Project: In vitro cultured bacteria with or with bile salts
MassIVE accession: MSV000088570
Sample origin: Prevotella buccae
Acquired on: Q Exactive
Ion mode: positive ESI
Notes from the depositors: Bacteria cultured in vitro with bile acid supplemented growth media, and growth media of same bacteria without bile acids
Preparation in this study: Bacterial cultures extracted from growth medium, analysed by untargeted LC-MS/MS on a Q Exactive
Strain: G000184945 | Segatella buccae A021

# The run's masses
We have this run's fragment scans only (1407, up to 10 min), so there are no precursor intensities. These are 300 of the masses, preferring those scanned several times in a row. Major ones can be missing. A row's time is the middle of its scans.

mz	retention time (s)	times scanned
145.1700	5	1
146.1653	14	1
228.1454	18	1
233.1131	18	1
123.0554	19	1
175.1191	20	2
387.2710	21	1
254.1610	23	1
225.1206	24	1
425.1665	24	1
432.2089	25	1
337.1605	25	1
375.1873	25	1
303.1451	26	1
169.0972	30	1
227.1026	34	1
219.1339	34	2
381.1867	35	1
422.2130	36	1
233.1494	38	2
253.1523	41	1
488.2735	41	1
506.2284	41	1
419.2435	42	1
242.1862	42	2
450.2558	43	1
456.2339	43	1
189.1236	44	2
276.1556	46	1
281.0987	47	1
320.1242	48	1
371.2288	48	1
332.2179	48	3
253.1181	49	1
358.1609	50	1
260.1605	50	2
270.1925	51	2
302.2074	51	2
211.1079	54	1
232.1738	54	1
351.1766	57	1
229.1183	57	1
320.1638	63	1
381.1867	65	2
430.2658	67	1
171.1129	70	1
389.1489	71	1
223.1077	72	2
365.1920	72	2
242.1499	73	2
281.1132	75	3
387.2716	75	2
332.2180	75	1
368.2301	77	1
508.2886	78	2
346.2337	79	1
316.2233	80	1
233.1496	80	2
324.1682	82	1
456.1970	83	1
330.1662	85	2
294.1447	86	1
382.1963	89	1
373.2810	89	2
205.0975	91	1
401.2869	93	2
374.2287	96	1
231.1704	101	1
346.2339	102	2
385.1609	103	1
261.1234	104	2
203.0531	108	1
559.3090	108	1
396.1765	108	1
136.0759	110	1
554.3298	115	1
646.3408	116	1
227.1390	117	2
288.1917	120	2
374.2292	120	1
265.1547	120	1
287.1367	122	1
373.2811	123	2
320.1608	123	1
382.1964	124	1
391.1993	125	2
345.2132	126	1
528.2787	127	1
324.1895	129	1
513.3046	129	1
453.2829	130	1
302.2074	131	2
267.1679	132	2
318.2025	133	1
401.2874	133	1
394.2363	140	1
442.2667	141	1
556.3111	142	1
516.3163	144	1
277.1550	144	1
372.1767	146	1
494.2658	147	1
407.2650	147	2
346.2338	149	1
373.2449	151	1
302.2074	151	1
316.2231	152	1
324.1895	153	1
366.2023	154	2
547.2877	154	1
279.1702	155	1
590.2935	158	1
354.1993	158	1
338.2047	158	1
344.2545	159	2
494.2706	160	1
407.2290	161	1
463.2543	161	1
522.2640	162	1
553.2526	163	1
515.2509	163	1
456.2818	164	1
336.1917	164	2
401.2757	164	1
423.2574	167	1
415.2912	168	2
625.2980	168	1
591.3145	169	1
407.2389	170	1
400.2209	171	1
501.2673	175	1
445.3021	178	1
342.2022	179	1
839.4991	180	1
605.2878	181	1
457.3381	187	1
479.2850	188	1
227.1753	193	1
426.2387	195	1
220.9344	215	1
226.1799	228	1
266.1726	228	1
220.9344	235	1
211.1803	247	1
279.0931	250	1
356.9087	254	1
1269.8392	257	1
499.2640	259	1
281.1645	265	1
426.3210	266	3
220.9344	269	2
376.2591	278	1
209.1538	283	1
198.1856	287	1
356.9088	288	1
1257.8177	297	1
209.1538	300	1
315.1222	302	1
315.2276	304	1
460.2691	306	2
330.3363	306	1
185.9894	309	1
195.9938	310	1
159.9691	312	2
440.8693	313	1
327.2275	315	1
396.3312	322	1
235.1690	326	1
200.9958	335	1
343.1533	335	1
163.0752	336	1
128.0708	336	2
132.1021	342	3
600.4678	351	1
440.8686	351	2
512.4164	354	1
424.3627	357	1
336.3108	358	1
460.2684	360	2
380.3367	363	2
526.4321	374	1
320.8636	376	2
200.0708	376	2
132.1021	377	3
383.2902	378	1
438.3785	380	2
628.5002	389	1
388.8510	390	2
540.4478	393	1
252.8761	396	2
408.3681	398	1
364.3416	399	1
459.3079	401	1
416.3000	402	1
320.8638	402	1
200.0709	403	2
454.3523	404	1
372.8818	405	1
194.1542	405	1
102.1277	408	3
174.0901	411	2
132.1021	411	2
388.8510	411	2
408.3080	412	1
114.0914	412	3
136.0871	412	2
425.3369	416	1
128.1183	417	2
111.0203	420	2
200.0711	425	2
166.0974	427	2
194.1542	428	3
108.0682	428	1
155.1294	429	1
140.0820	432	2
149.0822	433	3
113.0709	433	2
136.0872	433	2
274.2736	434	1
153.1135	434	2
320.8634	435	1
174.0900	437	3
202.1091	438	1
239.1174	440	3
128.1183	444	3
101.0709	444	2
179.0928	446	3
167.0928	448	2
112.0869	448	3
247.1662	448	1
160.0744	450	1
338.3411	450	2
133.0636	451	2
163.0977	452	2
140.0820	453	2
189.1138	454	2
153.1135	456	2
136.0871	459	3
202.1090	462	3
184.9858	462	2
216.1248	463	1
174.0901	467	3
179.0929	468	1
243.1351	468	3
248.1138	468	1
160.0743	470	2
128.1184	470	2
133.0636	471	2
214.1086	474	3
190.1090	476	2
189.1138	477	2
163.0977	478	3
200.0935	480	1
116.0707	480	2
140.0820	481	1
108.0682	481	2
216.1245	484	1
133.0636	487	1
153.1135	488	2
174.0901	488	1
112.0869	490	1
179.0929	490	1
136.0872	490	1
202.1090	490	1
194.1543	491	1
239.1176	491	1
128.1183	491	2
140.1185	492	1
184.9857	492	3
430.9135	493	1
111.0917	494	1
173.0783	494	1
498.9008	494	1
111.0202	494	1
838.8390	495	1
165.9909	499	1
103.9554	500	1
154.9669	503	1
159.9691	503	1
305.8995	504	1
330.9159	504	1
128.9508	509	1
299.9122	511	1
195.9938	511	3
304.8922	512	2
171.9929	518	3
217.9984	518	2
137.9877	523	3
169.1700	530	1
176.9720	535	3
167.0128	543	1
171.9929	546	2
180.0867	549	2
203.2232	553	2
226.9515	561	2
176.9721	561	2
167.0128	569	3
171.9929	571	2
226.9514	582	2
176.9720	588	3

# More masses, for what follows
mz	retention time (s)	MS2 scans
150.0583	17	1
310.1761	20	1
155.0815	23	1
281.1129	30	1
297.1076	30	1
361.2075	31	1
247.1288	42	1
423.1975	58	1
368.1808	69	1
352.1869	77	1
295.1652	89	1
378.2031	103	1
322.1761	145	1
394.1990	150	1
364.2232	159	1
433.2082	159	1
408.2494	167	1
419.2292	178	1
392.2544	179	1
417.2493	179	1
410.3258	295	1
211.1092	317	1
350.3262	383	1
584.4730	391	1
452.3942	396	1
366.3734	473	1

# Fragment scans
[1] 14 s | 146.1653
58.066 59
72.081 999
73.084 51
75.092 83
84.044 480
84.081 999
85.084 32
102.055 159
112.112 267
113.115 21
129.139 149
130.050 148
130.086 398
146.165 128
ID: C7H19N3, seen as [M+H]+; assigned to spermidine, NCCCCNCCCN. Some main peaks are unassigned, so the spectrum may be mixed.

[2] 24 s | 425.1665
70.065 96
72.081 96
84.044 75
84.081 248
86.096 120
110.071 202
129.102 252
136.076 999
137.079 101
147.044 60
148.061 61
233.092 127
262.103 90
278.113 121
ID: [M+H]+ of C18H24N4O8; a weak lead is Tyr-Asn-Glu, NC(=O)CC(NC(=O)C(N)Cc1ccc(O)cc1)C(=O)NC(CCC(=O)O)C(=O)O or something close to it. Likely class: Polypeptides.
Peaks:
  70.065 C4H8N+
  72.081 C4H10N+
  84.044 C4H6NO+
  84.081 C5H10N+
  86.096 C5H12N+
  110.071 C5H8N3+
  129.102 C6H13N2O+
  136.076 C8H10NO+
  147.044 C9H7O2+
  148.061 C5H10NO4+
  233.092 C12H13N2O3+ (loss of C6H12N2O5)
  262.103 C9H16N3O6+ (loss of C9H9NO2)
  278.113 C13H16N3O4+ (loss of C5H9NO4)

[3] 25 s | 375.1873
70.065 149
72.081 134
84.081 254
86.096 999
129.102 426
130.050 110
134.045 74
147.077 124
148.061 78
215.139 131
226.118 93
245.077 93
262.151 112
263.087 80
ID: [M+H]+ of C15H26N4O7; a weak lead is Ile-Glu-Asn, CCC(C)C(N)C(=O)NC(CCC(=O)O)C(=O)NC(CC(N)=O)C(=O)O or something close to it.
Peaks:
  70.065 C4H8N+
  72.081 C4H10N+
  84.081 C5H10N+
  86.096 C5H12N+
  129.102 C6H13N2O+
  130.050 C5H8NO3+
  134.045 C4H8NO4+
  147.077 C5H11N2O3+
  148.061 C5H10NO4+
  215.139 C10H19N2O3+ (loss of C5H8N2O4)
  226.118 C10H16N3O3+ (loss of C5H11NO4)
  245.077 C9H13N2O6+ (loss of C6H14N2O)
  263.087 C9H15N2O7+ (loss of C6H12N2)

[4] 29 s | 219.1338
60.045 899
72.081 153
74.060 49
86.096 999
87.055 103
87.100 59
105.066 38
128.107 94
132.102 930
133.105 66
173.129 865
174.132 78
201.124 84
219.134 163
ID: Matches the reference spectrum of Serylleucine. Formula C9H18N2O4, ion [M+H]+, structure CC(C)CC(NC(=O)C(N)CO)C(=O)O. The spectrum does not separate it from Ser-Ile (CCC(C)C(NC(=O)C(N)CO)C(=O)O). Compound class: Organic acids and derivatives / Carboxylic acids and derivatives.
Peaks:
  60.045 C2H6NO+ (loss of C7H13NO3)
  72.081 C4H10N+ (loss of C5H9NO4)
  74.060 C3H8NO+ (loss of C6H11NO3)
  86.096 C5H12N+ (loss of C4H7NO4)
  87.055 C3H7N2O+ (loss of C6H12O3)
  105.066 C3H9N2O2+ (loss of C6H10O2)
  128.107 C7H14NO+ (loss of C2H5NO3)
  132.102 C6H14NO2+ (loss of C3H5NO2)
  173.129 C8H17N2O2+ (loss of CH2O2)
  201.124 C9H17N2O3+ (loss of H2O)
  219.134 precursor

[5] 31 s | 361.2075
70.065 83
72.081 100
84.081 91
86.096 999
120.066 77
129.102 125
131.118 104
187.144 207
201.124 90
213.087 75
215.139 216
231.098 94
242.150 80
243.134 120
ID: [M+H]+ of C15H28N4O6; a weak lead is Leu-Gln-Thr, CC(C)CC(N)C(=O)NC(CCC(N)=O)C(=O)NC(C(=O)O)C(C)O or something close to it.
Possible structures for C15H28N4O6 [M+H]+ (probability):
  0.33 Leu-Gln-Thr, CC(C)CC(N)C(=O)NC(CCC(N)=O)C(=O)NC(C(=O)O)C(C)O
  0.05 Leu-Thr-Gln, CC(C)CC(N)C(=O)NC(C(=O)NC(CCC(N)=O)C(=O)O)C(C)O
  0.05 Ile-Gln-Thr, CCC(C)C(N)C(=O)NC(CCC(N)=O)C(=O)NC(C(=O)O)C(C)O
  0.57 other
Peaks:
  70.065 C4H8N+
  72.081 C4H10N+
  84.081 C5H10N+
  86.096 C5H12N+
  120.066 C4H10NO3+
  129.102 C6H13N2O+
  131.118 C6H15N2O+
  187.144 C9H19N2O2+ (loss of C6H10N2O4)
  201.124 C9H17N2O3+ (loss of C6H12N2O3)
  213.087 C9H13N2O4+ (loss of C6H16N2O2)
  215.139 C10H19N2O3+ (loss of C5H10N2O3)
  231.098 C9H15N2O5+ (loss of C6H14N2O)
  242.150 C11H20N3O3+ (loss of C4H9NO3)
  243.134 C11H19N2O4+ (loss of C4H10N2O2)

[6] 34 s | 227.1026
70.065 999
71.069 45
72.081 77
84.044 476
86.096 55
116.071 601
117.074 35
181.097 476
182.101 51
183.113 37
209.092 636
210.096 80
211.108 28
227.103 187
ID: Neutral formula C10H14N2O4 ([M+H]+); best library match PyroGlu-Pro, SMILES O=C1CCC(C(=O)N2CCCC2C(=O)O)N1. Compound class: Organic acids and derivatives > Carboxylic acids and derivatives.
Peaks:
  70.065 C4H8N+ pyrrolinium (proline/pyrrolidine immonium)
  72.081 C4H10N+ (loss of C6H5NO4)
  84.044 C4H6NO+ from *C1CCC(=O)N1
  86.096 C5H12N+ (loss of C5H3NO4)
  116.071 C5H10NO2+ (loss of C5H5NO2)
  181.097 C9H13N2O2+ (loss of CH2O2)
  209.092 C10H13N2O3+ (loss of H2O)

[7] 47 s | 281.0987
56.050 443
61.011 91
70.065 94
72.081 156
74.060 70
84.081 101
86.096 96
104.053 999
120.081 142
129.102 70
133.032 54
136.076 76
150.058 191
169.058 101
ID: Likely H-met-met-oh, CSCCC(N)C(=O)NC(CCSC)C(=O)O or a close isomer (C10H20N2O3S2, [M+H]+). Likely class: Carboxylic acids and derivatives.
Peaks:
  56.050 C3H6N+
  61.011 C2H5S+
  70.065 C4H8N+
  72.081 C4H10N+
  74.060 C3H8NO+
  84.081 C5H10N+ (loss of C5H11NO3S2)
  86.096 C5H12N+ (loss of C5H9NO3S2)
  104.053 C4H10NS+ (loss of C6H11NO3S)
  120.081 C8H10N+
  129.102 C6H13N2O+ (loss of C4H8O2S2)
  133.032 C5H9O2S+ (loss of C5H12N2OS)
  136.076 C8H10NO+
  150.058 C5H12NO2S+ (loss of C5H9NOS)

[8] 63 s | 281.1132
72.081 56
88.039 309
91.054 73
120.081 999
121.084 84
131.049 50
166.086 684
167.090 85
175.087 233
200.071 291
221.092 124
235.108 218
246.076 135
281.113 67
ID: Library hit: Asp-Phe; C13H16N2O5; [M+H]+; NC(CC(=O)O)C(=O)NC(Cc1ccccc1)C(=O)O. Compound class: Carboxylic acids and derivatives.
Peaks:
  88.039 C3H6NO2+ (loss of C10H11NO3)
  91.054 C7H7+ benzyl/tropylium
  120.081 C8H10N+ phenylalanine immonium
  131.049 C9H7O+ (loss of C4H10N2O4)
  166.086 C9H12NO2+ from *NC(Cc1ccccc1)C(=O)O
  175.087 C10H11N2O+ (loss of C3H6O4)
  200.071 C12H10NO2+
  221.092 C11H13N2O3+ from *C(N)C(=O)NC(Cc1ccccc1)C(=O)O
  235.108 C12H15N2O3+ (loss of CH2O2)
  246.076 C13H12NO4+ (loss of H2O + NH3)
  281.113 precursor

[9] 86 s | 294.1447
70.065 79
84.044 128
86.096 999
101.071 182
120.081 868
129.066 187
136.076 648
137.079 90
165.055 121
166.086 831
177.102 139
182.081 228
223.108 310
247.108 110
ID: [M+H]+ of C14H19N3O4; a weak lead is Ala-Gly-Phe, CC(N)C(=O)NCC(=O)NC(Cc1ccccc1)C(=O)O or something close to it.
Possible structures for C14H19N3O4 [M+H]+ (probability):
  0.36 Ala-Gly-Phe, CC(N)C(=O)NCC(=O)NC(Cc1ccccc1)C(=O)O
  0.64 other
Peaks:
  70.065 C4H8N+
  84.044 C4H6NO+
  86.096 C5H12N+
  101.071 C4H9N2O+ (loss of C10H11NO3)
  120.081 C8H10N+ (loss of C6H10N2O4)
  129.066 C5H9N2O2+ (loss of C9H11NO2)
  136.076 C8H10NO+ (loss of C6H10N2O3)
  165.055 C9H9O3+ (loss of C5H11N3O)
  166.086 C9H12NO2+ (loss of C5H8N2O2)
  177.102 C10H13N2O+ (loss of C4H7NO3)
  182.081 C9H12NO3+ (loss of C5H8N2O)
  223.108 C11H15N2O3+ (loss of C3H5NO)
  247.108 C13H15N2O3+ (loss of CH5NO)

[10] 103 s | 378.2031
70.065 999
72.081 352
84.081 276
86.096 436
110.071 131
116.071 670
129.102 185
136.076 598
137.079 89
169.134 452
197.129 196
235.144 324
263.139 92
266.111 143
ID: [M+H]+ of C19H27N3O5; a weak lead is Val-Tyr-Pro, CC(C)C(N)C(=O)NC(Cc1ccc(O)cc1)C(=O)N1CCCC1C(=O)O or something close to it. Likely class: Carboxylic acids and derivatives.
Possible structures for C19H27N3O5 [M+H]+ (probability):
  0.25 Val-Tyr-Pro, CC(C)C(N)C(=O)NC(Cc1ccc(O)cc1)C(=O)N1CCCC1C(=O)O
  0.21 Tyr-Val-Pro, CC(C)C(NC(=O)C(N)Cc1ccc(O)cc1)C(=O)N1CCCC1C(=O)O
  0.54 other
Peaks:
  70.065 C4H8N+
  72.081 C4H10N+
  84.081 C5H10N+
  86.096 C5H12N+
  110.071 C5H8N3+
  116.071 C5H10NO2+
  129.102 C6H13N2O+
  136.076 C8H10NO+
  169.134 C9H17N2O+
  197.129 C10H17N2O2+ (loss of C9H11NO3)
  235.144 C13H19N2O2+ (loss of C6H9NO3)
  263.139 C14H19N2O3+ (loss of C5H9NO2)

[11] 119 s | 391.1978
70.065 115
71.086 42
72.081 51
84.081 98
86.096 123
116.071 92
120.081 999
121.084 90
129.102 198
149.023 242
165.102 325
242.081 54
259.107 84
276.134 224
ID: [M+H]+ of C19H26N4O5; a weak lead is Phe-Gln-Pro, NC(=O)CCC(NC(=O)C(N)Cc1ccccc1)C(=O)N1CCCC1C(=O)O or something close to it. Likely class: Carboxylic acids and derivatives.
Peaks:
  70.065 C4H8N+
  71.086 C5H11+
  72.081 C4H10N+
  84.081 C5H10N+
  86.096 C5H12N+
  116.071 C5H10NO2+
  120.081 C8H10N+
  129.102 C6H13N2O+
  149.023 C8H5O3+
  165.102 C9H13N2O+
  242.081 C14H12NO3+ (loss of C5H15N3O2)
  259.107 C14H15N2O3+ (loss of C5H12N2O2)
  276.134 C14H18N3O3+ (loss of C5H9NO2)

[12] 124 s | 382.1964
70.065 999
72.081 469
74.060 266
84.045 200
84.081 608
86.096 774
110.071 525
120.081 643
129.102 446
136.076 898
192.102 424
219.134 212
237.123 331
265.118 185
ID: [M+H]+ of C18H27N3O6; a weak lead is Tyr-Thr-Val, CC(C)C(NC(=O)C(NC(=O)C(N)Cc1ccc(O)cc1)C(C)O)C(=O)O or something close to it.
Possible structures for C18H27N3O6 [M+H]+ (probability):
  0.41 Tyr-Thr-Val, CC(C)C(NC(=O)C(NC(=O)C(N)Cc1ccc(O)cc1)C(C)O)C(=O)O
  0.59 other
Peaks:
  70.065 C4H8N+
  72.081 C4H10N+
  74.060 C3H8NO+
  84.045 C4H6NO+
  84.081 C5H10N+
  86.096 C5H12N+
  110.071 C5H8N3+
  120.081 C8H10N+
  129.102 C6H13N2O+
  136.076 C8H10NO+
  192.102 C11H14NO2+ (loss of C7H14N2O4)
  219.134 C9H19N2O4+ (loss of C9H9NO2)
  237.123 C12H17N2O3+ (loss of C6H11NO3)
  265.118 C13H17N2O4+ (loss of C5H11NO2)

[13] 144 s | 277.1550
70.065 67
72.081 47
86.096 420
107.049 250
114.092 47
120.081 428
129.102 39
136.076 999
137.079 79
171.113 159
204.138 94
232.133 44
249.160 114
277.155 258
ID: C15H20N2O3, [M+H]+: Cyclo(Tyr-Leu) or an isomer (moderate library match). CC(C)CC1NC(=O)C(Cc2ccc(O)cc2)NC1=O. (Organic acids and derivatives / Carboxylic acids and derivatives).
Peaks:
  86.096 C5H12N+ (loss of C10H9NO3)
  107.049 C7H7O+ (loss of C8H14N2O2)
  114.092 C6H12NO+ (loss of C9H9NO2)
  136.076 C8H10NO+ (loss of C7H11NO2)
  171.113 C8H15N2O2+ (loss of C7H6O)
  204.138 C13H18NO+ (loss of C2H3NO2)
  232.133 C14H18NO2+ (loss of CH3NO)
  249.160 C14H21N2O2+ (loss of CO)
  277.155 precursor

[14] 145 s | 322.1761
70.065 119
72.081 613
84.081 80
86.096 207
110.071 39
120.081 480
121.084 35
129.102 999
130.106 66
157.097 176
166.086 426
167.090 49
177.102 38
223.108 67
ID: [M+H]+ of C16H23N3O4; a weak lead is Val-Gly-Phe, CC(C)C(N)C(=O)NCC(=O)NC(Cc1ccccc1)C(=O)O or something close to it. Likely class: Polypeptides.
Peaks:
  70.065 C4H8N+
  72.081 C4H10N+
  84.081 C5H10N+
  86.096 C5H12N+
  120.081 C8H10N+
  129.102 C6H13N2O+ (loss of C10H11NO3)
  157.097 C7H13N2O2+ (loss of C9H11NO2)
  166.086 C9H12NO2+ (loss of C7H12N2O2)
  223.108 C11H15N2O3+ (loss of C5H9NO)

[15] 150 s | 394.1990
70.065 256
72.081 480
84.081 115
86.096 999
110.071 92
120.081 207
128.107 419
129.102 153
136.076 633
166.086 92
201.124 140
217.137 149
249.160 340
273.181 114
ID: [M+H]+ of C19H27N3O6; a weak lead is Glu-Val-Phe, CC(C)C(NC(=O)C(N)CCC(=O)O)C(=O)NC(Cc1ccccc1)C(=O)O or something close to it.
Peaks:
  70.065 C4H8N+
  72.081 C4H10N+
  84.081 C5H10N+
  86.096 C5H12N+
  110.071 C5H8N3+
  120.081 C8H10N+
  128.107 C7H14NO+
  129.102 C6H13N2O+
  136.076 C8H10NO+
  166.086 C9H12NO2+
  201.124 C9H17N2O3+ (loss of C10H11NO3)
  249.160 C14H21N2O2+ (loss of C5H7NO4)
  273.181 C13H25N2O4+ (loss of C6H3NO2)

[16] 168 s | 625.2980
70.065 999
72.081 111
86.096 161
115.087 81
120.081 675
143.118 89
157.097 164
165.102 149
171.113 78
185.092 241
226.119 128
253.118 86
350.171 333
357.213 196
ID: [M+H]+ of C31H40N6O8; a weak lead is NC(=O)CCC(NC(=O)C(N)Cc1ccccc1)C(=O)N1CCCC1C(=O)NC(CO)C(=O)NC(Cc1ccccc1)C(=O)O or something close to it. Likely class: Carboxylic acids and derivatives.
Peaks:
  70.065 C4H8N+
  72.081 C4H10N+
  86.096 C5H12N+
  115.087 C5H11N2O+
  120.081 C8H10N+
  143.118 C7H15N2O+
  157.097 C7H13N2O2+
  165.102 C9H13N2O+
  171.113 C8H15N2O2+
  185.092 C8H13N2O3+
  226.119 C10H16N3O3+
  253.118 C12H17N2O4+
  350.171 C17H24N3O5+
  357.213 C16H29N4O5+

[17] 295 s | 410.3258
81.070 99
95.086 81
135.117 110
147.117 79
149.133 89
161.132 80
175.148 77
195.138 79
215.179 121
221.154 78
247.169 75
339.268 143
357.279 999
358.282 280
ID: Level 2: Deoxycholic acid | C24H40O4 | [M+NH4]+ | CC(CCC(=O)O)C1CCC2C3CCC4CC(O)CCC4(C)C3CC(O)C12C The spectrum does not separate it from ChenoDeoxyCholic acid (CC(CCC(=O)O)C1CCC2C3C(O)CC4CC(O)CCC4(C)C3CCC12C). (Steroids and steroid derivatives).
Peaks:
  81.070 C6H9+
  95.086 C7H11+
  135.117 C10H15+
  147.117 C11H15+
  149.133 C11H17+
  161.132 C12H17+
  175.148 C13H19+
  195.138 C12H19O2+
  215.179 C16H23+
  221.154 C14H21O2+ (loss of C10H23NO2)
  339.268 C24H35O+
  357.279 C24H37O2+ (loss of 2 H2O + NH3)

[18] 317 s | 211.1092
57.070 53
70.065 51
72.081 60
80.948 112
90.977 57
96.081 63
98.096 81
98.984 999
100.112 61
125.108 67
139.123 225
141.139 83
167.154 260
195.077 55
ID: [M+H]+ of C8H19O4P; a weak lead is Di-n-butyl phosphate, CCCCOP(=O)(O)OCCCC or something close to it. Likely class: Organic phosphoric acids and derivatives.
Possible structures for C8H19O4P [M+H]+ (probability):
  0.41 Di-n-butyl phosphate, CCCCOP(=O)(O)OCCCC
  0.08 2-Ethylhexyl dihydrogen phosphate, CCCCC(CC)COP(=O)(O)O
  0.06 Octyl dihydrogen phosphate, CCCCCCCCOP(=O)(O)O
  0.45 other
Peaks:
  57.070 C4H9+ (loss of C4H11O4P)
  98.984 H4O4P+ (loss of C8H16)

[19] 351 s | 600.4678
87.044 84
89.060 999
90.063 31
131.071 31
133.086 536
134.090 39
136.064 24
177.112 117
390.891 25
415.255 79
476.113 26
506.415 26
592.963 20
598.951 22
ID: Likely Polidocanol, CCCCCCCCCCCCOCCOCCOCCOCCOCCOCCOCCOCCOCCO or a close isomer (C30H62O10, [M+NH4]+). Likely class: Organooxygen compounds.
Peaks:
  87.044 C4H7O2+
  89.060 C4H9O2+
  133.086 C6H13O3+
  177.112 C8H17O4+
  415.255 C18H39O10+ (loss of C12H27N)

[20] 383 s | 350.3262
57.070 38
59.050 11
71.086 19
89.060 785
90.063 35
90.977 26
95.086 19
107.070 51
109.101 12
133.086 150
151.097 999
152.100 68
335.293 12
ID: [M+NH4]+ of C19H40O4; a weak lead is 2-[2-(2-tridecoxyethoxy)ethoxy]ethanol, CCCCCCCCCCCCCOCCOCCOCCO or something close to it. Likely class: Organooxygen compounds.
Peaks:
  107.070 C4H11O3+
  151.097 C6H15O4+ (loss of C13H29N)

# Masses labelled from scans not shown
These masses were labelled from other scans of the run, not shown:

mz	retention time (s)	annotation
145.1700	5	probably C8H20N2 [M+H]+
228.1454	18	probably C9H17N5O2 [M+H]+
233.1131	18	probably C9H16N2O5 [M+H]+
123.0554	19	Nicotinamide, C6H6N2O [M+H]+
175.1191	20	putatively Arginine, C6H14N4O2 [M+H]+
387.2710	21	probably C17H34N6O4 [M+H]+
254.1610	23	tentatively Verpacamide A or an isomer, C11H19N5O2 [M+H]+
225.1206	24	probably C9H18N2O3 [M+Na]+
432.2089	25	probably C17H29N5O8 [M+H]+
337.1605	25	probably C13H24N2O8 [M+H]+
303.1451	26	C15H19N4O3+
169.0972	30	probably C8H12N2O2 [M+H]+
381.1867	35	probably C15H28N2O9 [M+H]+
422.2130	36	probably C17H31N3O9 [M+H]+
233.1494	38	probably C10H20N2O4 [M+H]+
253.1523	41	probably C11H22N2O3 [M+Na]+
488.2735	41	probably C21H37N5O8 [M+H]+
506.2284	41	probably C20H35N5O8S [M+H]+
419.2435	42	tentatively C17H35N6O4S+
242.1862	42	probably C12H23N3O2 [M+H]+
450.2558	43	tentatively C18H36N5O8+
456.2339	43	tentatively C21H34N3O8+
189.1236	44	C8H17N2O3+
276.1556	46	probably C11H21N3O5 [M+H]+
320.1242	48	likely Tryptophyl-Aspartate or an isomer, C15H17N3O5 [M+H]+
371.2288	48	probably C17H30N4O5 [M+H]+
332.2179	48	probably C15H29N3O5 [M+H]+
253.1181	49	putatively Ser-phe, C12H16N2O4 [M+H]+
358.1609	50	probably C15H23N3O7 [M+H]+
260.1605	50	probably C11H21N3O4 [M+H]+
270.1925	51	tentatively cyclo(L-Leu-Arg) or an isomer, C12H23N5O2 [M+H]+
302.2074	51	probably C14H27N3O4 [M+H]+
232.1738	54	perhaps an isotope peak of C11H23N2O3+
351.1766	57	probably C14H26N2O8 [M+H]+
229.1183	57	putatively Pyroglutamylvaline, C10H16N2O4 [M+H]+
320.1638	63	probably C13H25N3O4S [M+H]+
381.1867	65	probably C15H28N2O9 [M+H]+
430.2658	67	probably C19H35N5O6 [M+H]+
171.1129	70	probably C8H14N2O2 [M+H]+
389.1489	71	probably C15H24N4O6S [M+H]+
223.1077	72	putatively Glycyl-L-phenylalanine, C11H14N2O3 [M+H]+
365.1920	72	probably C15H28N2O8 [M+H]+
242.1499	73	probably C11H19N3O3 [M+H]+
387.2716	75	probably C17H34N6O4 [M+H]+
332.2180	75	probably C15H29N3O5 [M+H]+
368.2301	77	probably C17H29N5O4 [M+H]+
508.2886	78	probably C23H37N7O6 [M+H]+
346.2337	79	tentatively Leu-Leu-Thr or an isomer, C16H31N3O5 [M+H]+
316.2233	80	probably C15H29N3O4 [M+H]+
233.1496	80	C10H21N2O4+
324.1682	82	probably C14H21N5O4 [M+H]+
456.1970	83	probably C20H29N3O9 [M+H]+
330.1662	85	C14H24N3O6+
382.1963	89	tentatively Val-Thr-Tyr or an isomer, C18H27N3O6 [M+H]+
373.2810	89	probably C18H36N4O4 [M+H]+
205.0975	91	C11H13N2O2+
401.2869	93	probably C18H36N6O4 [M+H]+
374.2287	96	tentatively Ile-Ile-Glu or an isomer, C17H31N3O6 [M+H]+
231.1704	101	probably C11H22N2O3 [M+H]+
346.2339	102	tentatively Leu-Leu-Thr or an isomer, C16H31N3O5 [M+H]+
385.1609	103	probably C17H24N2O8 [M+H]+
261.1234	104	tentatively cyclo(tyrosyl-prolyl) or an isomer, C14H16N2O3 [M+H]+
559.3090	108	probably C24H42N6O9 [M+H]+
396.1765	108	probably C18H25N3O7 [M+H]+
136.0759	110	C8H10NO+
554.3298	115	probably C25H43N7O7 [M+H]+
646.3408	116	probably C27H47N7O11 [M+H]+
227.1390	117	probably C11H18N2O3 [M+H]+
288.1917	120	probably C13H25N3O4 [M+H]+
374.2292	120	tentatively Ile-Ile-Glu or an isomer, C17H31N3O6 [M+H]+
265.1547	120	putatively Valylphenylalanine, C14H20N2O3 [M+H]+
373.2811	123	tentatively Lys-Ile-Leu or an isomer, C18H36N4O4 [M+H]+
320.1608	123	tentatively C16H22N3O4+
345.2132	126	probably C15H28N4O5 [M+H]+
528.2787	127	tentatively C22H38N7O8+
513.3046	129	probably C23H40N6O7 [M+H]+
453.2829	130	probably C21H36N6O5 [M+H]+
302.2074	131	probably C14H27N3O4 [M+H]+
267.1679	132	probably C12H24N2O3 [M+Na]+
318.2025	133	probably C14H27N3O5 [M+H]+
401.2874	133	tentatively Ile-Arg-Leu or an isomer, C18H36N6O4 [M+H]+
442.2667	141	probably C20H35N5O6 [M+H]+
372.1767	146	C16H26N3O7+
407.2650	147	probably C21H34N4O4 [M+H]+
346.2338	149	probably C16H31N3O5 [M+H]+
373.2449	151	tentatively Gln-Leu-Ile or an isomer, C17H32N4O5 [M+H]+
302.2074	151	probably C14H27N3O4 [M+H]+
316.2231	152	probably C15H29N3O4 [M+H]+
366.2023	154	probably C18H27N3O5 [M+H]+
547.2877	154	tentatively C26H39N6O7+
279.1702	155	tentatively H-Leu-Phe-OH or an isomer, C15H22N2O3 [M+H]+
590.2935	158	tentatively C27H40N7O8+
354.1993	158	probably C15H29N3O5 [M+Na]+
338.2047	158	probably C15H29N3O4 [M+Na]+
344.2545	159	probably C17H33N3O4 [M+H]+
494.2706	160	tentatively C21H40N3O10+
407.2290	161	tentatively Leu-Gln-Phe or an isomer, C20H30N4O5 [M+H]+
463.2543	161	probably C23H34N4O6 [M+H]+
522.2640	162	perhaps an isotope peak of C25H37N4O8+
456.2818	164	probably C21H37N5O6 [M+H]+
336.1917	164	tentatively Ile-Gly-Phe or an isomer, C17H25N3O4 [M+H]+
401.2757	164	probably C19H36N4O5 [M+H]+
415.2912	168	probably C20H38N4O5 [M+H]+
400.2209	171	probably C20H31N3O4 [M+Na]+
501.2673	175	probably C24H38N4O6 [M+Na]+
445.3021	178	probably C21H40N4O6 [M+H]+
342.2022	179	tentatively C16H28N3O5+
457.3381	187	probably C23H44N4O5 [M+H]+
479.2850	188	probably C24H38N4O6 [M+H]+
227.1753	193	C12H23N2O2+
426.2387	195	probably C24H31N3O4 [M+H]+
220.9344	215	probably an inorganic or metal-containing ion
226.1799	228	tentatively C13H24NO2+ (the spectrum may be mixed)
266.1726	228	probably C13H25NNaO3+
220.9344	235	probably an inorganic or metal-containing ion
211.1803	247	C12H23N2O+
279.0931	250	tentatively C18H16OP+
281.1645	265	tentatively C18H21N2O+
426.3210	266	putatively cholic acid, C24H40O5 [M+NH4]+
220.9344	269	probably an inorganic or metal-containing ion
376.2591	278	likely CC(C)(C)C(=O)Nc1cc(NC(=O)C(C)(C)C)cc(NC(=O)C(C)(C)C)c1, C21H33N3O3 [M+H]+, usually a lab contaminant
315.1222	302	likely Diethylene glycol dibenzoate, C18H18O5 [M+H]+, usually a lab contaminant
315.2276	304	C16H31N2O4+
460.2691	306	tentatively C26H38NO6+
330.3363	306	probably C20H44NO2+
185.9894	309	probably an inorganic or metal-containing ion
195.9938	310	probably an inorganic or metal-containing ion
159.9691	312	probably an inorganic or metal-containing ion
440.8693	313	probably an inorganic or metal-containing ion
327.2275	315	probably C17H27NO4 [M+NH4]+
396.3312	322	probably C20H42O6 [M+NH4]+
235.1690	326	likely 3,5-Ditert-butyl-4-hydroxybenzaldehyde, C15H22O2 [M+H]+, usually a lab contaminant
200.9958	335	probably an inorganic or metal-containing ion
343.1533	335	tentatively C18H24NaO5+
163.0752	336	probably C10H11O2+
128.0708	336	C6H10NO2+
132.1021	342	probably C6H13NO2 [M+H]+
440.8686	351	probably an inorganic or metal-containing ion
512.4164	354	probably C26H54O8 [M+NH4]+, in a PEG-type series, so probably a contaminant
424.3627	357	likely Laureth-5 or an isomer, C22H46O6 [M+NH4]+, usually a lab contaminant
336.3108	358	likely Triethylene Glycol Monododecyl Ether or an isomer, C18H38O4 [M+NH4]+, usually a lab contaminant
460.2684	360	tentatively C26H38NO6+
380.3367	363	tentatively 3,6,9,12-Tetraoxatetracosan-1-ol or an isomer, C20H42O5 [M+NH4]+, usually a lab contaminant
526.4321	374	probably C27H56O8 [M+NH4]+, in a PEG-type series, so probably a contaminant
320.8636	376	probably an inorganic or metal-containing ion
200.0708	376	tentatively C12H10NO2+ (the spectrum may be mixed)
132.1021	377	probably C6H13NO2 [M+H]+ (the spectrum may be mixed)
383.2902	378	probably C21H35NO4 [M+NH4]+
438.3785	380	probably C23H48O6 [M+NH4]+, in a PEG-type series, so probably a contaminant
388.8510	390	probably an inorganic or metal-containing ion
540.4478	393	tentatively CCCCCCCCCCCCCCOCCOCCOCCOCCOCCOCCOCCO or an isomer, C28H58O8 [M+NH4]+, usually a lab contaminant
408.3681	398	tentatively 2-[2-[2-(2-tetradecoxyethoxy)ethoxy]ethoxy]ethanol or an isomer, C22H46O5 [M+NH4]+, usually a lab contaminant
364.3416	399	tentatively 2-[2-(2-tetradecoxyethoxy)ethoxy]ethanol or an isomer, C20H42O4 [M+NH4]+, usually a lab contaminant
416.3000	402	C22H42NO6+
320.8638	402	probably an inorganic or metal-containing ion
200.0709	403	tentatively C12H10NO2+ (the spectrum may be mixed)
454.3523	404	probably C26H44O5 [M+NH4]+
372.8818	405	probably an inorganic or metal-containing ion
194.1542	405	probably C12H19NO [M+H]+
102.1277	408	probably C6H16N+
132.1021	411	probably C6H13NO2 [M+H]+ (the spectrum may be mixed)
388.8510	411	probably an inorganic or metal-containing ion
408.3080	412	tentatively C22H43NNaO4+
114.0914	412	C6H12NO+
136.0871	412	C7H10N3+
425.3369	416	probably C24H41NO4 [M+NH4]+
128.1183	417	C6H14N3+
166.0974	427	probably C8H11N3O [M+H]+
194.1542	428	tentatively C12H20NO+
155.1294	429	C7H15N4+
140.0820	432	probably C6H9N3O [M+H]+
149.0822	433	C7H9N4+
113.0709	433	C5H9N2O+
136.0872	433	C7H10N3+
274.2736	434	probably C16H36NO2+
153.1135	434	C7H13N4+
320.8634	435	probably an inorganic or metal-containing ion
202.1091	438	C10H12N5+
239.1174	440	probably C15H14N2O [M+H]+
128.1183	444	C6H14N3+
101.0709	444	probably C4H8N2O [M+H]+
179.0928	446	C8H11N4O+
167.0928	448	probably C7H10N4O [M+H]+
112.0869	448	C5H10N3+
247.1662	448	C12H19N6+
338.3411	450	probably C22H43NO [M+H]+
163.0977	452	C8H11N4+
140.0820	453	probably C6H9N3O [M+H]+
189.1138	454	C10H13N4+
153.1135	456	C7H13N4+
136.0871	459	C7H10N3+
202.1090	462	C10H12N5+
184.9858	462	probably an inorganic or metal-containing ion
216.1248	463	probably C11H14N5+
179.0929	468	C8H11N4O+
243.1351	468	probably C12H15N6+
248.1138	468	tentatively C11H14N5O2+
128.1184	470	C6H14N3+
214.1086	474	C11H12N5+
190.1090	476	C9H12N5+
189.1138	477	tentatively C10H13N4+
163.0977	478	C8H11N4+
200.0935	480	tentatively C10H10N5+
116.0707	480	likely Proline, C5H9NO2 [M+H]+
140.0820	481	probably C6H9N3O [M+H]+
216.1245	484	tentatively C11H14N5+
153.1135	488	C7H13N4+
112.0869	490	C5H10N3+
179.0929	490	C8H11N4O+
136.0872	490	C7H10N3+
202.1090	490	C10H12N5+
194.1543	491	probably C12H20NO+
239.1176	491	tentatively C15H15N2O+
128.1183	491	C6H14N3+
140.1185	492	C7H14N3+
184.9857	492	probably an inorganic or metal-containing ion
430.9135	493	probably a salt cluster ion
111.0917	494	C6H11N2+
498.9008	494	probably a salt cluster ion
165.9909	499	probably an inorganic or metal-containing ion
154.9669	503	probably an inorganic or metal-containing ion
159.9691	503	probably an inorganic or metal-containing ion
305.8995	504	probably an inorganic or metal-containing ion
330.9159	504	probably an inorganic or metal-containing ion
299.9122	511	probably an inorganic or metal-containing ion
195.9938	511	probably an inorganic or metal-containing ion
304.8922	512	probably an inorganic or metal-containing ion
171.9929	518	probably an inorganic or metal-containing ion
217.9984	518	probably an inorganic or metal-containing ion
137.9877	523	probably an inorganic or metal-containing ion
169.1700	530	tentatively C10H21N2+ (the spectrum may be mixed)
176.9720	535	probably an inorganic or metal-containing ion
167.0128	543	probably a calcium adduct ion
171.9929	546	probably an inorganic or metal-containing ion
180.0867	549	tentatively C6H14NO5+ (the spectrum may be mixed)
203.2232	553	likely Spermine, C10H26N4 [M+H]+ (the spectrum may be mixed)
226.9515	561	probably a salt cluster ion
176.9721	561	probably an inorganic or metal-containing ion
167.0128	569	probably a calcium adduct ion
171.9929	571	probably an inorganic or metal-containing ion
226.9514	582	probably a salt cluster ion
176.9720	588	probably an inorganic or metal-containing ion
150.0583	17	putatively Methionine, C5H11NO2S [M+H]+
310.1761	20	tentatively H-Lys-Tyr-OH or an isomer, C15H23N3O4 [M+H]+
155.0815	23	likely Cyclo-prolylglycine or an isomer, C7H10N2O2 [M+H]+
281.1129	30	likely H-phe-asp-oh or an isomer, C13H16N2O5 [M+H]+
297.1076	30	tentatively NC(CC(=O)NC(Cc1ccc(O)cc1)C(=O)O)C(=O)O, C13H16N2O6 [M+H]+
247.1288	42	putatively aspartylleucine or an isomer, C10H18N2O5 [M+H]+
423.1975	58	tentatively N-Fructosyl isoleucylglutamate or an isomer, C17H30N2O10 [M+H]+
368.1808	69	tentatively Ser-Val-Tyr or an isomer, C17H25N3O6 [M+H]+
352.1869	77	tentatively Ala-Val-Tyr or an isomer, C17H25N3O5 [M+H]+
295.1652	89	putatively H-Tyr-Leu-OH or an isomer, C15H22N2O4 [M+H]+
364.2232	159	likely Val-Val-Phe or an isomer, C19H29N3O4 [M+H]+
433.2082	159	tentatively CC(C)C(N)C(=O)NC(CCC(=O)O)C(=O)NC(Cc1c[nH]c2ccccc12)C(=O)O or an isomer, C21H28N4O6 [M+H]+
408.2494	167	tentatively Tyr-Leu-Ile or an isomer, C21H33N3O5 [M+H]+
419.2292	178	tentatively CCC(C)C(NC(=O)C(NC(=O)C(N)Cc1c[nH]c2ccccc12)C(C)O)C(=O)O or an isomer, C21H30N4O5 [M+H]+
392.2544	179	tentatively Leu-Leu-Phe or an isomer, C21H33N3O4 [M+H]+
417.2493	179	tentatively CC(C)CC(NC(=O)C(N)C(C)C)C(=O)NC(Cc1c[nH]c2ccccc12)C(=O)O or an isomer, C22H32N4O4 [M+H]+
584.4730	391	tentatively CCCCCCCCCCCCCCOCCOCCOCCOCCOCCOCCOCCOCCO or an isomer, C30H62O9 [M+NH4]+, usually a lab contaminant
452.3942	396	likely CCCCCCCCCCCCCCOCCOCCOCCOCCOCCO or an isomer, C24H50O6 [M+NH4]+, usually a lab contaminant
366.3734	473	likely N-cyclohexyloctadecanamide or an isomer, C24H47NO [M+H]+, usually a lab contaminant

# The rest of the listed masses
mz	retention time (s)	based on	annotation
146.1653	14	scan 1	likely spermidine, C7H19N3 [M+H]+ (the spectrum may be mixed)
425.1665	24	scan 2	tentatively Tyr-Asn-Glu or an isomer, C18H24N4O8 [M+H]+
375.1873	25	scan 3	tentatively Ile-Glu-Asn or an isomer, C15H26N4O7 [M+H]+
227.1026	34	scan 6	putatively PyroGlu-Pro, C10H14N2O4 [M+H]+
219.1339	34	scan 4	putatively Serylleucine or an isomer, C9H18N2O4 [M+H]+
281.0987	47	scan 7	likely H-met-met-oh or an isomer, C10H20N2O3S2 [M+H]+
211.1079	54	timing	probably [M+H-H2O]+ of the molecule that gives 229.1183 (putatively Pyroglutamylvaline)
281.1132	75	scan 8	putatively Asp-Phe, C13H16N2O5 [M+H]+
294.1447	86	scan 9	tentatively Ala-Gly-Phe or an isomer, C14H19N3O4 [M+H]+
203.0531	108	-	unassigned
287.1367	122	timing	probably [M+Na]+ of the molecule that gives 265.1547 (putatively Valylphenylalanine)
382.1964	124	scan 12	tentatively Tyr-Thr-Val or an isomer, C18H27N3O6 [M+H]+
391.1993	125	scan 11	tentatively Phe-Gln-Pro or an isomer, C19H26N4O5 [M+H]+
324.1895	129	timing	probably [M+Na]+ of the molecule that gives 302.2074 (C14H27N3O4)
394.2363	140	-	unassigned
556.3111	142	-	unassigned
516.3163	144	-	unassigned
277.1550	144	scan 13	tentatively Cyclo(Tyr-Leu) or an isomer, C15H20N2O3 [M+H]+
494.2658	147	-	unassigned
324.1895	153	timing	probably [M+Na]+ of the molecule that gives 302.2074 (C14H27N3O4)
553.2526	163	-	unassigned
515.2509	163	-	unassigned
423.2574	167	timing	probably [M+Na]+ of the molecule that gives 401.2757 (C19H36N4O5)
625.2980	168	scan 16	tentatively NC(=O)CCC(NC(=O)C(N)Cc1ccccc1)C(=O)N1CCCC1C(=O)NC(CO)C(=O)NC(Cc1ccccc1)C(=O)O or an isomer, C31H40N6O8 [M+H]+
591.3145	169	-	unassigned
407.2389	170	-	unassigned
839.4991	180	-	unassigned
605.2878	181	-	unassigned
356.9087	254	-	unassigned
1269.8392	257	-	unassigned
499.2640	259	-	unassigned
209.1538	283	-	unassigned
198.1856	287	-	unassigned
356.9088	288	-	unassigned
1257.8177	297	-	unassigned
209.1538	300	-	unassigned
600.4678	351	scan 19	likely Polidocanol or an isomer, C30H62O10 [M+NH4]+, usually a lab contaminant
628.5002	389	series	likely an ethoxylated polymer, one of a series with steps of C2H4O
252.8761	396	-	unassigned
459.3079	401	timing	probably [M+Na]+ of the molecule that gives 454.3523 (C26H44O5)
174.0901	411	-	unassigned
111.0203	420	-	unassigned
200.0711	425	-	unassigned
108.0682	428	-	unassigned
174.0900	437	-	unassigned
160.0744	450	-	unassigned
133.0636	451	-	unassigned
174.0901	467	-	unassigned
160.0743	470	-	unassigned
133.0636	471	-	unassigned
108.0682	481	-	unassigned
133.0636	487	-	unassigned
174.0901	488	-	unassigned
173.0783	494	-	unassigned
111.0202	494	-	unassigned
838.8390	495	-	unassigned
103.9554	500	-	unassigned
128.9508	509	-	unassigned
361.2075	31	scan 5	tentatively Leu-Gln-Thr or an isomer, C15H28N4O6 [M+H]+
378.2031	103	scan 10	tentatively Val-Tyr-Pro or an isomer, C19H27N3O5 [M+H]+
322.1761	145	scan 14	tentatively Val-Gly-Phe or an isomer, C16H23N3O4 [M+H]+
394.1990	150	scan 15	tentatively Glu-Val-Phe or an isomer, C19H27N3O6 [M+H]+
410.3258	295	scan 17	putatively Deoxycholic acid or an isomer, C24H40O4 [M+NH4]+
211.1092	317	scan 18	tentatively Di-n-butyl phosphate or an isomer, C8H19O4P [M+H]+, usually a lab contaminant
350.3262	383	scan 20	tentatively 2-[2-(2-tridecoxyethoxy)ethoxy]ethanol or an isomer, C19H40O4 [M+NH4]+, usually a lab contaminant

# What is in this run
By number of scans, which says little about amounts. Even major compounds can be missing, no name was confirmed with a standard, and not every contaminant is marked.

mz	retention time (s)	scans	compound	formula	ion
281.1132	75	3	putatively Asp-Phe	C13H16N2O5	[M+H]+
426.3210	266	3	putatively cholic acid	C24H40O5	[M+NH4]+
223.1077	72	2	putatively Glycyl-L-phenylalanine	C11H14N2O3	[M+H]+
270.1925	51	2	tentatively cyclo(L-Leu-Arg) or an isomer	C12H23N5O2	[M+H]+
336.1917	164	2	tentatively Ile-Gly-Phe or an isomer	C17H25N3O4	[M+H]+
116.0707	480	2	likely Proline	C5H9NO2	[M+H]+
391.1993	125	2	tentatively Phe-Gln-Pro or an isomer	C19H26N4O5	[M+H]+
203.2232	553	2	likely Spermine (the spectrum may be mixed)	C10H26N4	[M+H]+
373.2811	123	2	tentatively Lys-Ile-Leu or an isomer	C18H36N4O4	[M+H]+
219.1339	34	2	putatively Serylleucine or an isomer	C9H18N2O4	[M+H]+
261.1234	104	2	tentatively cyclo(tyrosyl-prolyl) or an isomer	C14H16N2O3	[M+H]+
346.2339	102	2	tentatively Leu-Leu-Thr or an isomer	C16H31N3O5	[M+H]+
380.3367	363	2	tentatively 3,6,9,12-Tetraoxatetracosan-1-ol or an isomer, usually a lab contaminant	C20H42O5	[M+NH4]+
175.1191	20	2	putatively Arginine	C6H14N4O2	[M+H]+
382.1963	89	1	tentatively Val-Thr-Tyr or an isomer	C18H27N3O6	[M+H]+
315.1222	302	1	likely Diethylene glycol dibenzoate, usually a lab contaminant	C18H18O5	[M+H]+
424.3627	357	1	likely Laureth-5 or an isomer, usually a lab contaminant	C22H46O6	[M+NH4]+
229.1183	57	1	putatively Pyroglutamylvaline	C10H16N2O4	[M+H]+
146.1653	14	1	likely spermidine (the spectrum may be mixed)	C7H19N3	[M+H]+
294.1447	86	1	tentatively Ala-Gly-Phe or an isomer	C14H19N3O4	[M+H]+
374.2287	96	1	tentatively Ile-Ile-Glu or an isomer	C17H31N3O6	[M+H]+
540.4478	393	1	tentatively CCCCCCCCCCCCCCOCCOCCOCCOCCOCCOCCOCCO or an isomer, usually a lab contaminant	C28H58O8	[M+NH4]+
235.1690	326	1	likely 3,5-Ditert-butyl-4-hydroxybenzaldehyde, usually a lab contaminant	C15H22O2	[M+H]+
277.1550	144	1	tentatively Cyclo(Tyr-Leu) or an isomer	C15H20N2O3	[M+H]+
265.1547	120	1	putatively Valylphenylalanine	C14H20N2O3	[M+H]+
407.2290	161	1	tentatively Leu-Gln-Phe or an isomer	C20H30N4O5	[M+H]+
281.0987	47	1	likely H-met-met-oh or an isomer	C10H20N2O3S2	[M+H]+
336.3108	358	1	likely Triethylene Glycol Monododecyl Ether or an isomer, usually a lab contaminant	C18H38O4	[M+NH4]+
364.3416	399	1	tentatively 2-[2-(2-tetradecoxyethoxy)ethoxy]ethanol or an isomer, usually a lab contaminant	C20H42O4	[M+NH4]+
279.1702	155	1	tentatively H-Leu-Phe-OH or an isomer	C15H22N2O3	[M+H]+
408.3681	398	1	tentatively 2-[2-[2-(2-tetradecoxyethoxy)ethoxy]ethoxy]ethanol or an isomer, usually a lab contaminant	C22H46O5	[M+NH4]+
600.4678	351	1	likely Polidocanol or an isomer, usually a lab contaminant	C30H62O10	[M+NH4]+
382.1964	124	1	tentatively Tyr-Thr-Val or an isomer	C18H27N3O6	[M+H]+
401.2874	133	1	tentatively Ile-Arg-Leu or an isomer	C18H36N6O4	[M+H]+
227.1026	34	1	putatively PyroGlu-Pro	C10H14N2O4	[M+H]+
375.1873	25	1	tentatively Ile-Glu-Asn or an isomer	C15H26N4O7	[M+H]+
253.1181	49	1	putatively Ser-phe	C12H16N2O4	[M+H]+
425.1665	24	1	tentatively Tyr-Asn-Glu or an isomer	C18H24N4O8	[M+H]+
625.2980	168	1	tentatively NC(=O)CCC(NC(=O)C(N)Cc1ccccc1)C(=O)N1CCCC1C(=O)NC(CO)C(=O)NC(Cc1ccccc1)C(=O)O or an isomer	C31H40N6O8	[M+H]+
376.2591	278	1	likely CC(C)(C)C(=O)Nc1cc(NC(=O)C(C)(C)C)cc(NC(=O)C(C)(C)C)c1, usually a lab contaminant	C21H33N3O3	[M+H]+
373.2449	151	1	tentatively Gln-Leu-Ile or an isomer	C17H32N4O5	[M+H]+
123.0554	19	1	Nicotinamide	C6H6N2O	[M+H]+
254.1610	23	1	tentatively Verpacamide A or an isomer	C11H19N5O2	[M+H]+
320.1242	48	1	likely Tryptophyl-Aspartate or an isomer	C15H17N3O5	[M+H]+
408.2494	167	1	tentatively Tyr-Leu-Ile or an isomer	C21H33N3O5	[M+H]+
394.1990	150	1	tentatively Glu-Val-Phe or an isomer	C19H27N3O6	[M+H]+
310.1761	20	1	tentatively H-Lys-Tyr-OH or an isomer	C15H23N3O4	[M+H]+
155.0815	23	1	likely Cyclo-prolylglycine or an isomer	C7H10N2O2	[M+H]+
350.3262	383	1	tentatively 2-[2-(2-tridecoxyethoxy)ethoxy]ethanol or an isomer, usually a lab contaminant	C19H40O4	[M+NH4]+
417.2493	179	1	tentatively CC(C)CC(NC(=O)C(N)C(C)C)C(=O)NC(Cc1c[nH]c2ccccc12)C(=O)O or an isomer	C22H32N4O4	[M+H]+
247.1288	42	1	putatively aspartylleucine or an isomer	C10H18N2O5	[M+H]+
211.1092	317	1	tentatively Di-n-butyl phosphate or an isomer, usually a lab contaminant	C8H19O4P	[M+H]+
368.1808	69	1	tentatively Ser-Val-Tyr or an isomer	C17H25N3O6	[M+H]+
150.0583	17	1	putatively Methionine	C5H11NO2S	[M+H]+
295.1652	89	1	putatively H-Tyr-Leu-OH or an isomer	C15H22N2O4	[M+H]+
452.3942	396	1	likely CCCCCCCCCCCCCCOCCOCCOCCOCCOCCO or an isomer, usually a lab contaminant	C24H50O6	[M+NH4]+
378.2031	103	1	tentatively Val-Tyr-Pro or an isomer	C19H27N3O5	[M+H]+
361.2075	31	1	tentatively Leu-Gln-Thr or an isomer	C15H28N4O6	[M+H]+
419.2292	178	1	tentatively CCC(C)C(NC(=O)C(NC(=O)C(N)Cc1c[nH]c2ccccc12)C(C)O)C(=O)O or an isomer	C21H30N4O5	[M+H]+
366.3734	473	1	likely N-cyclohexyloctadecanamide or an isomer, usually a lab contaminant	C24H47NO	[M+H]+
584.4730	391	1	tentatively CCCCCCCCCCCCCCOCCOCCOCCOCCOCCOCCOCCOCCO or an isomer, usually a lab contaminant	C30H62O9	[M+NH4]+
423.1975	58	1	tentatively N-Fructosyl isoleucylglutamate or an isomer	C17H30N2O10	[M+H]+
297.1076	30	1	tentatively NC(CC(=O)NC(Cc1ccc(O)cc1)C(=O)O)C(=O)O	C13H16N2O6	[M+H]+
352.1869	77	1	tentatively Ala-Val-Tyr or an isomer	C17H25N3O5	[M+H]+
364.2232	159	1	likely Val-Val-Phe or an isomer	C19H29N3O4	[M+H]+
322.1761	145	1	tentatively Val-Gly-Phe or an isomer	C16H23N3O4	[M+H]+
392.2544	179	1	tentatively Leu-Leu-Phe or an isomer	C21H33N3O4	[M+H]+
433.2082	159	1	tentatively CC(C)C(N)C(=O)NC(CCC(=O)O)C(=O)NC(Cc1c[nH]c2ccccc12)C(=O)O or an isomer	C21H28N4O6	[M+H]+
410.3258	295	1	putatively Deoxycholic acid or an isomer	C24H40O4	[M+NH4]+
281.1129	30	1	likely H-phe-asp-oh or an isomer	C13H16N2O5	[M+H]+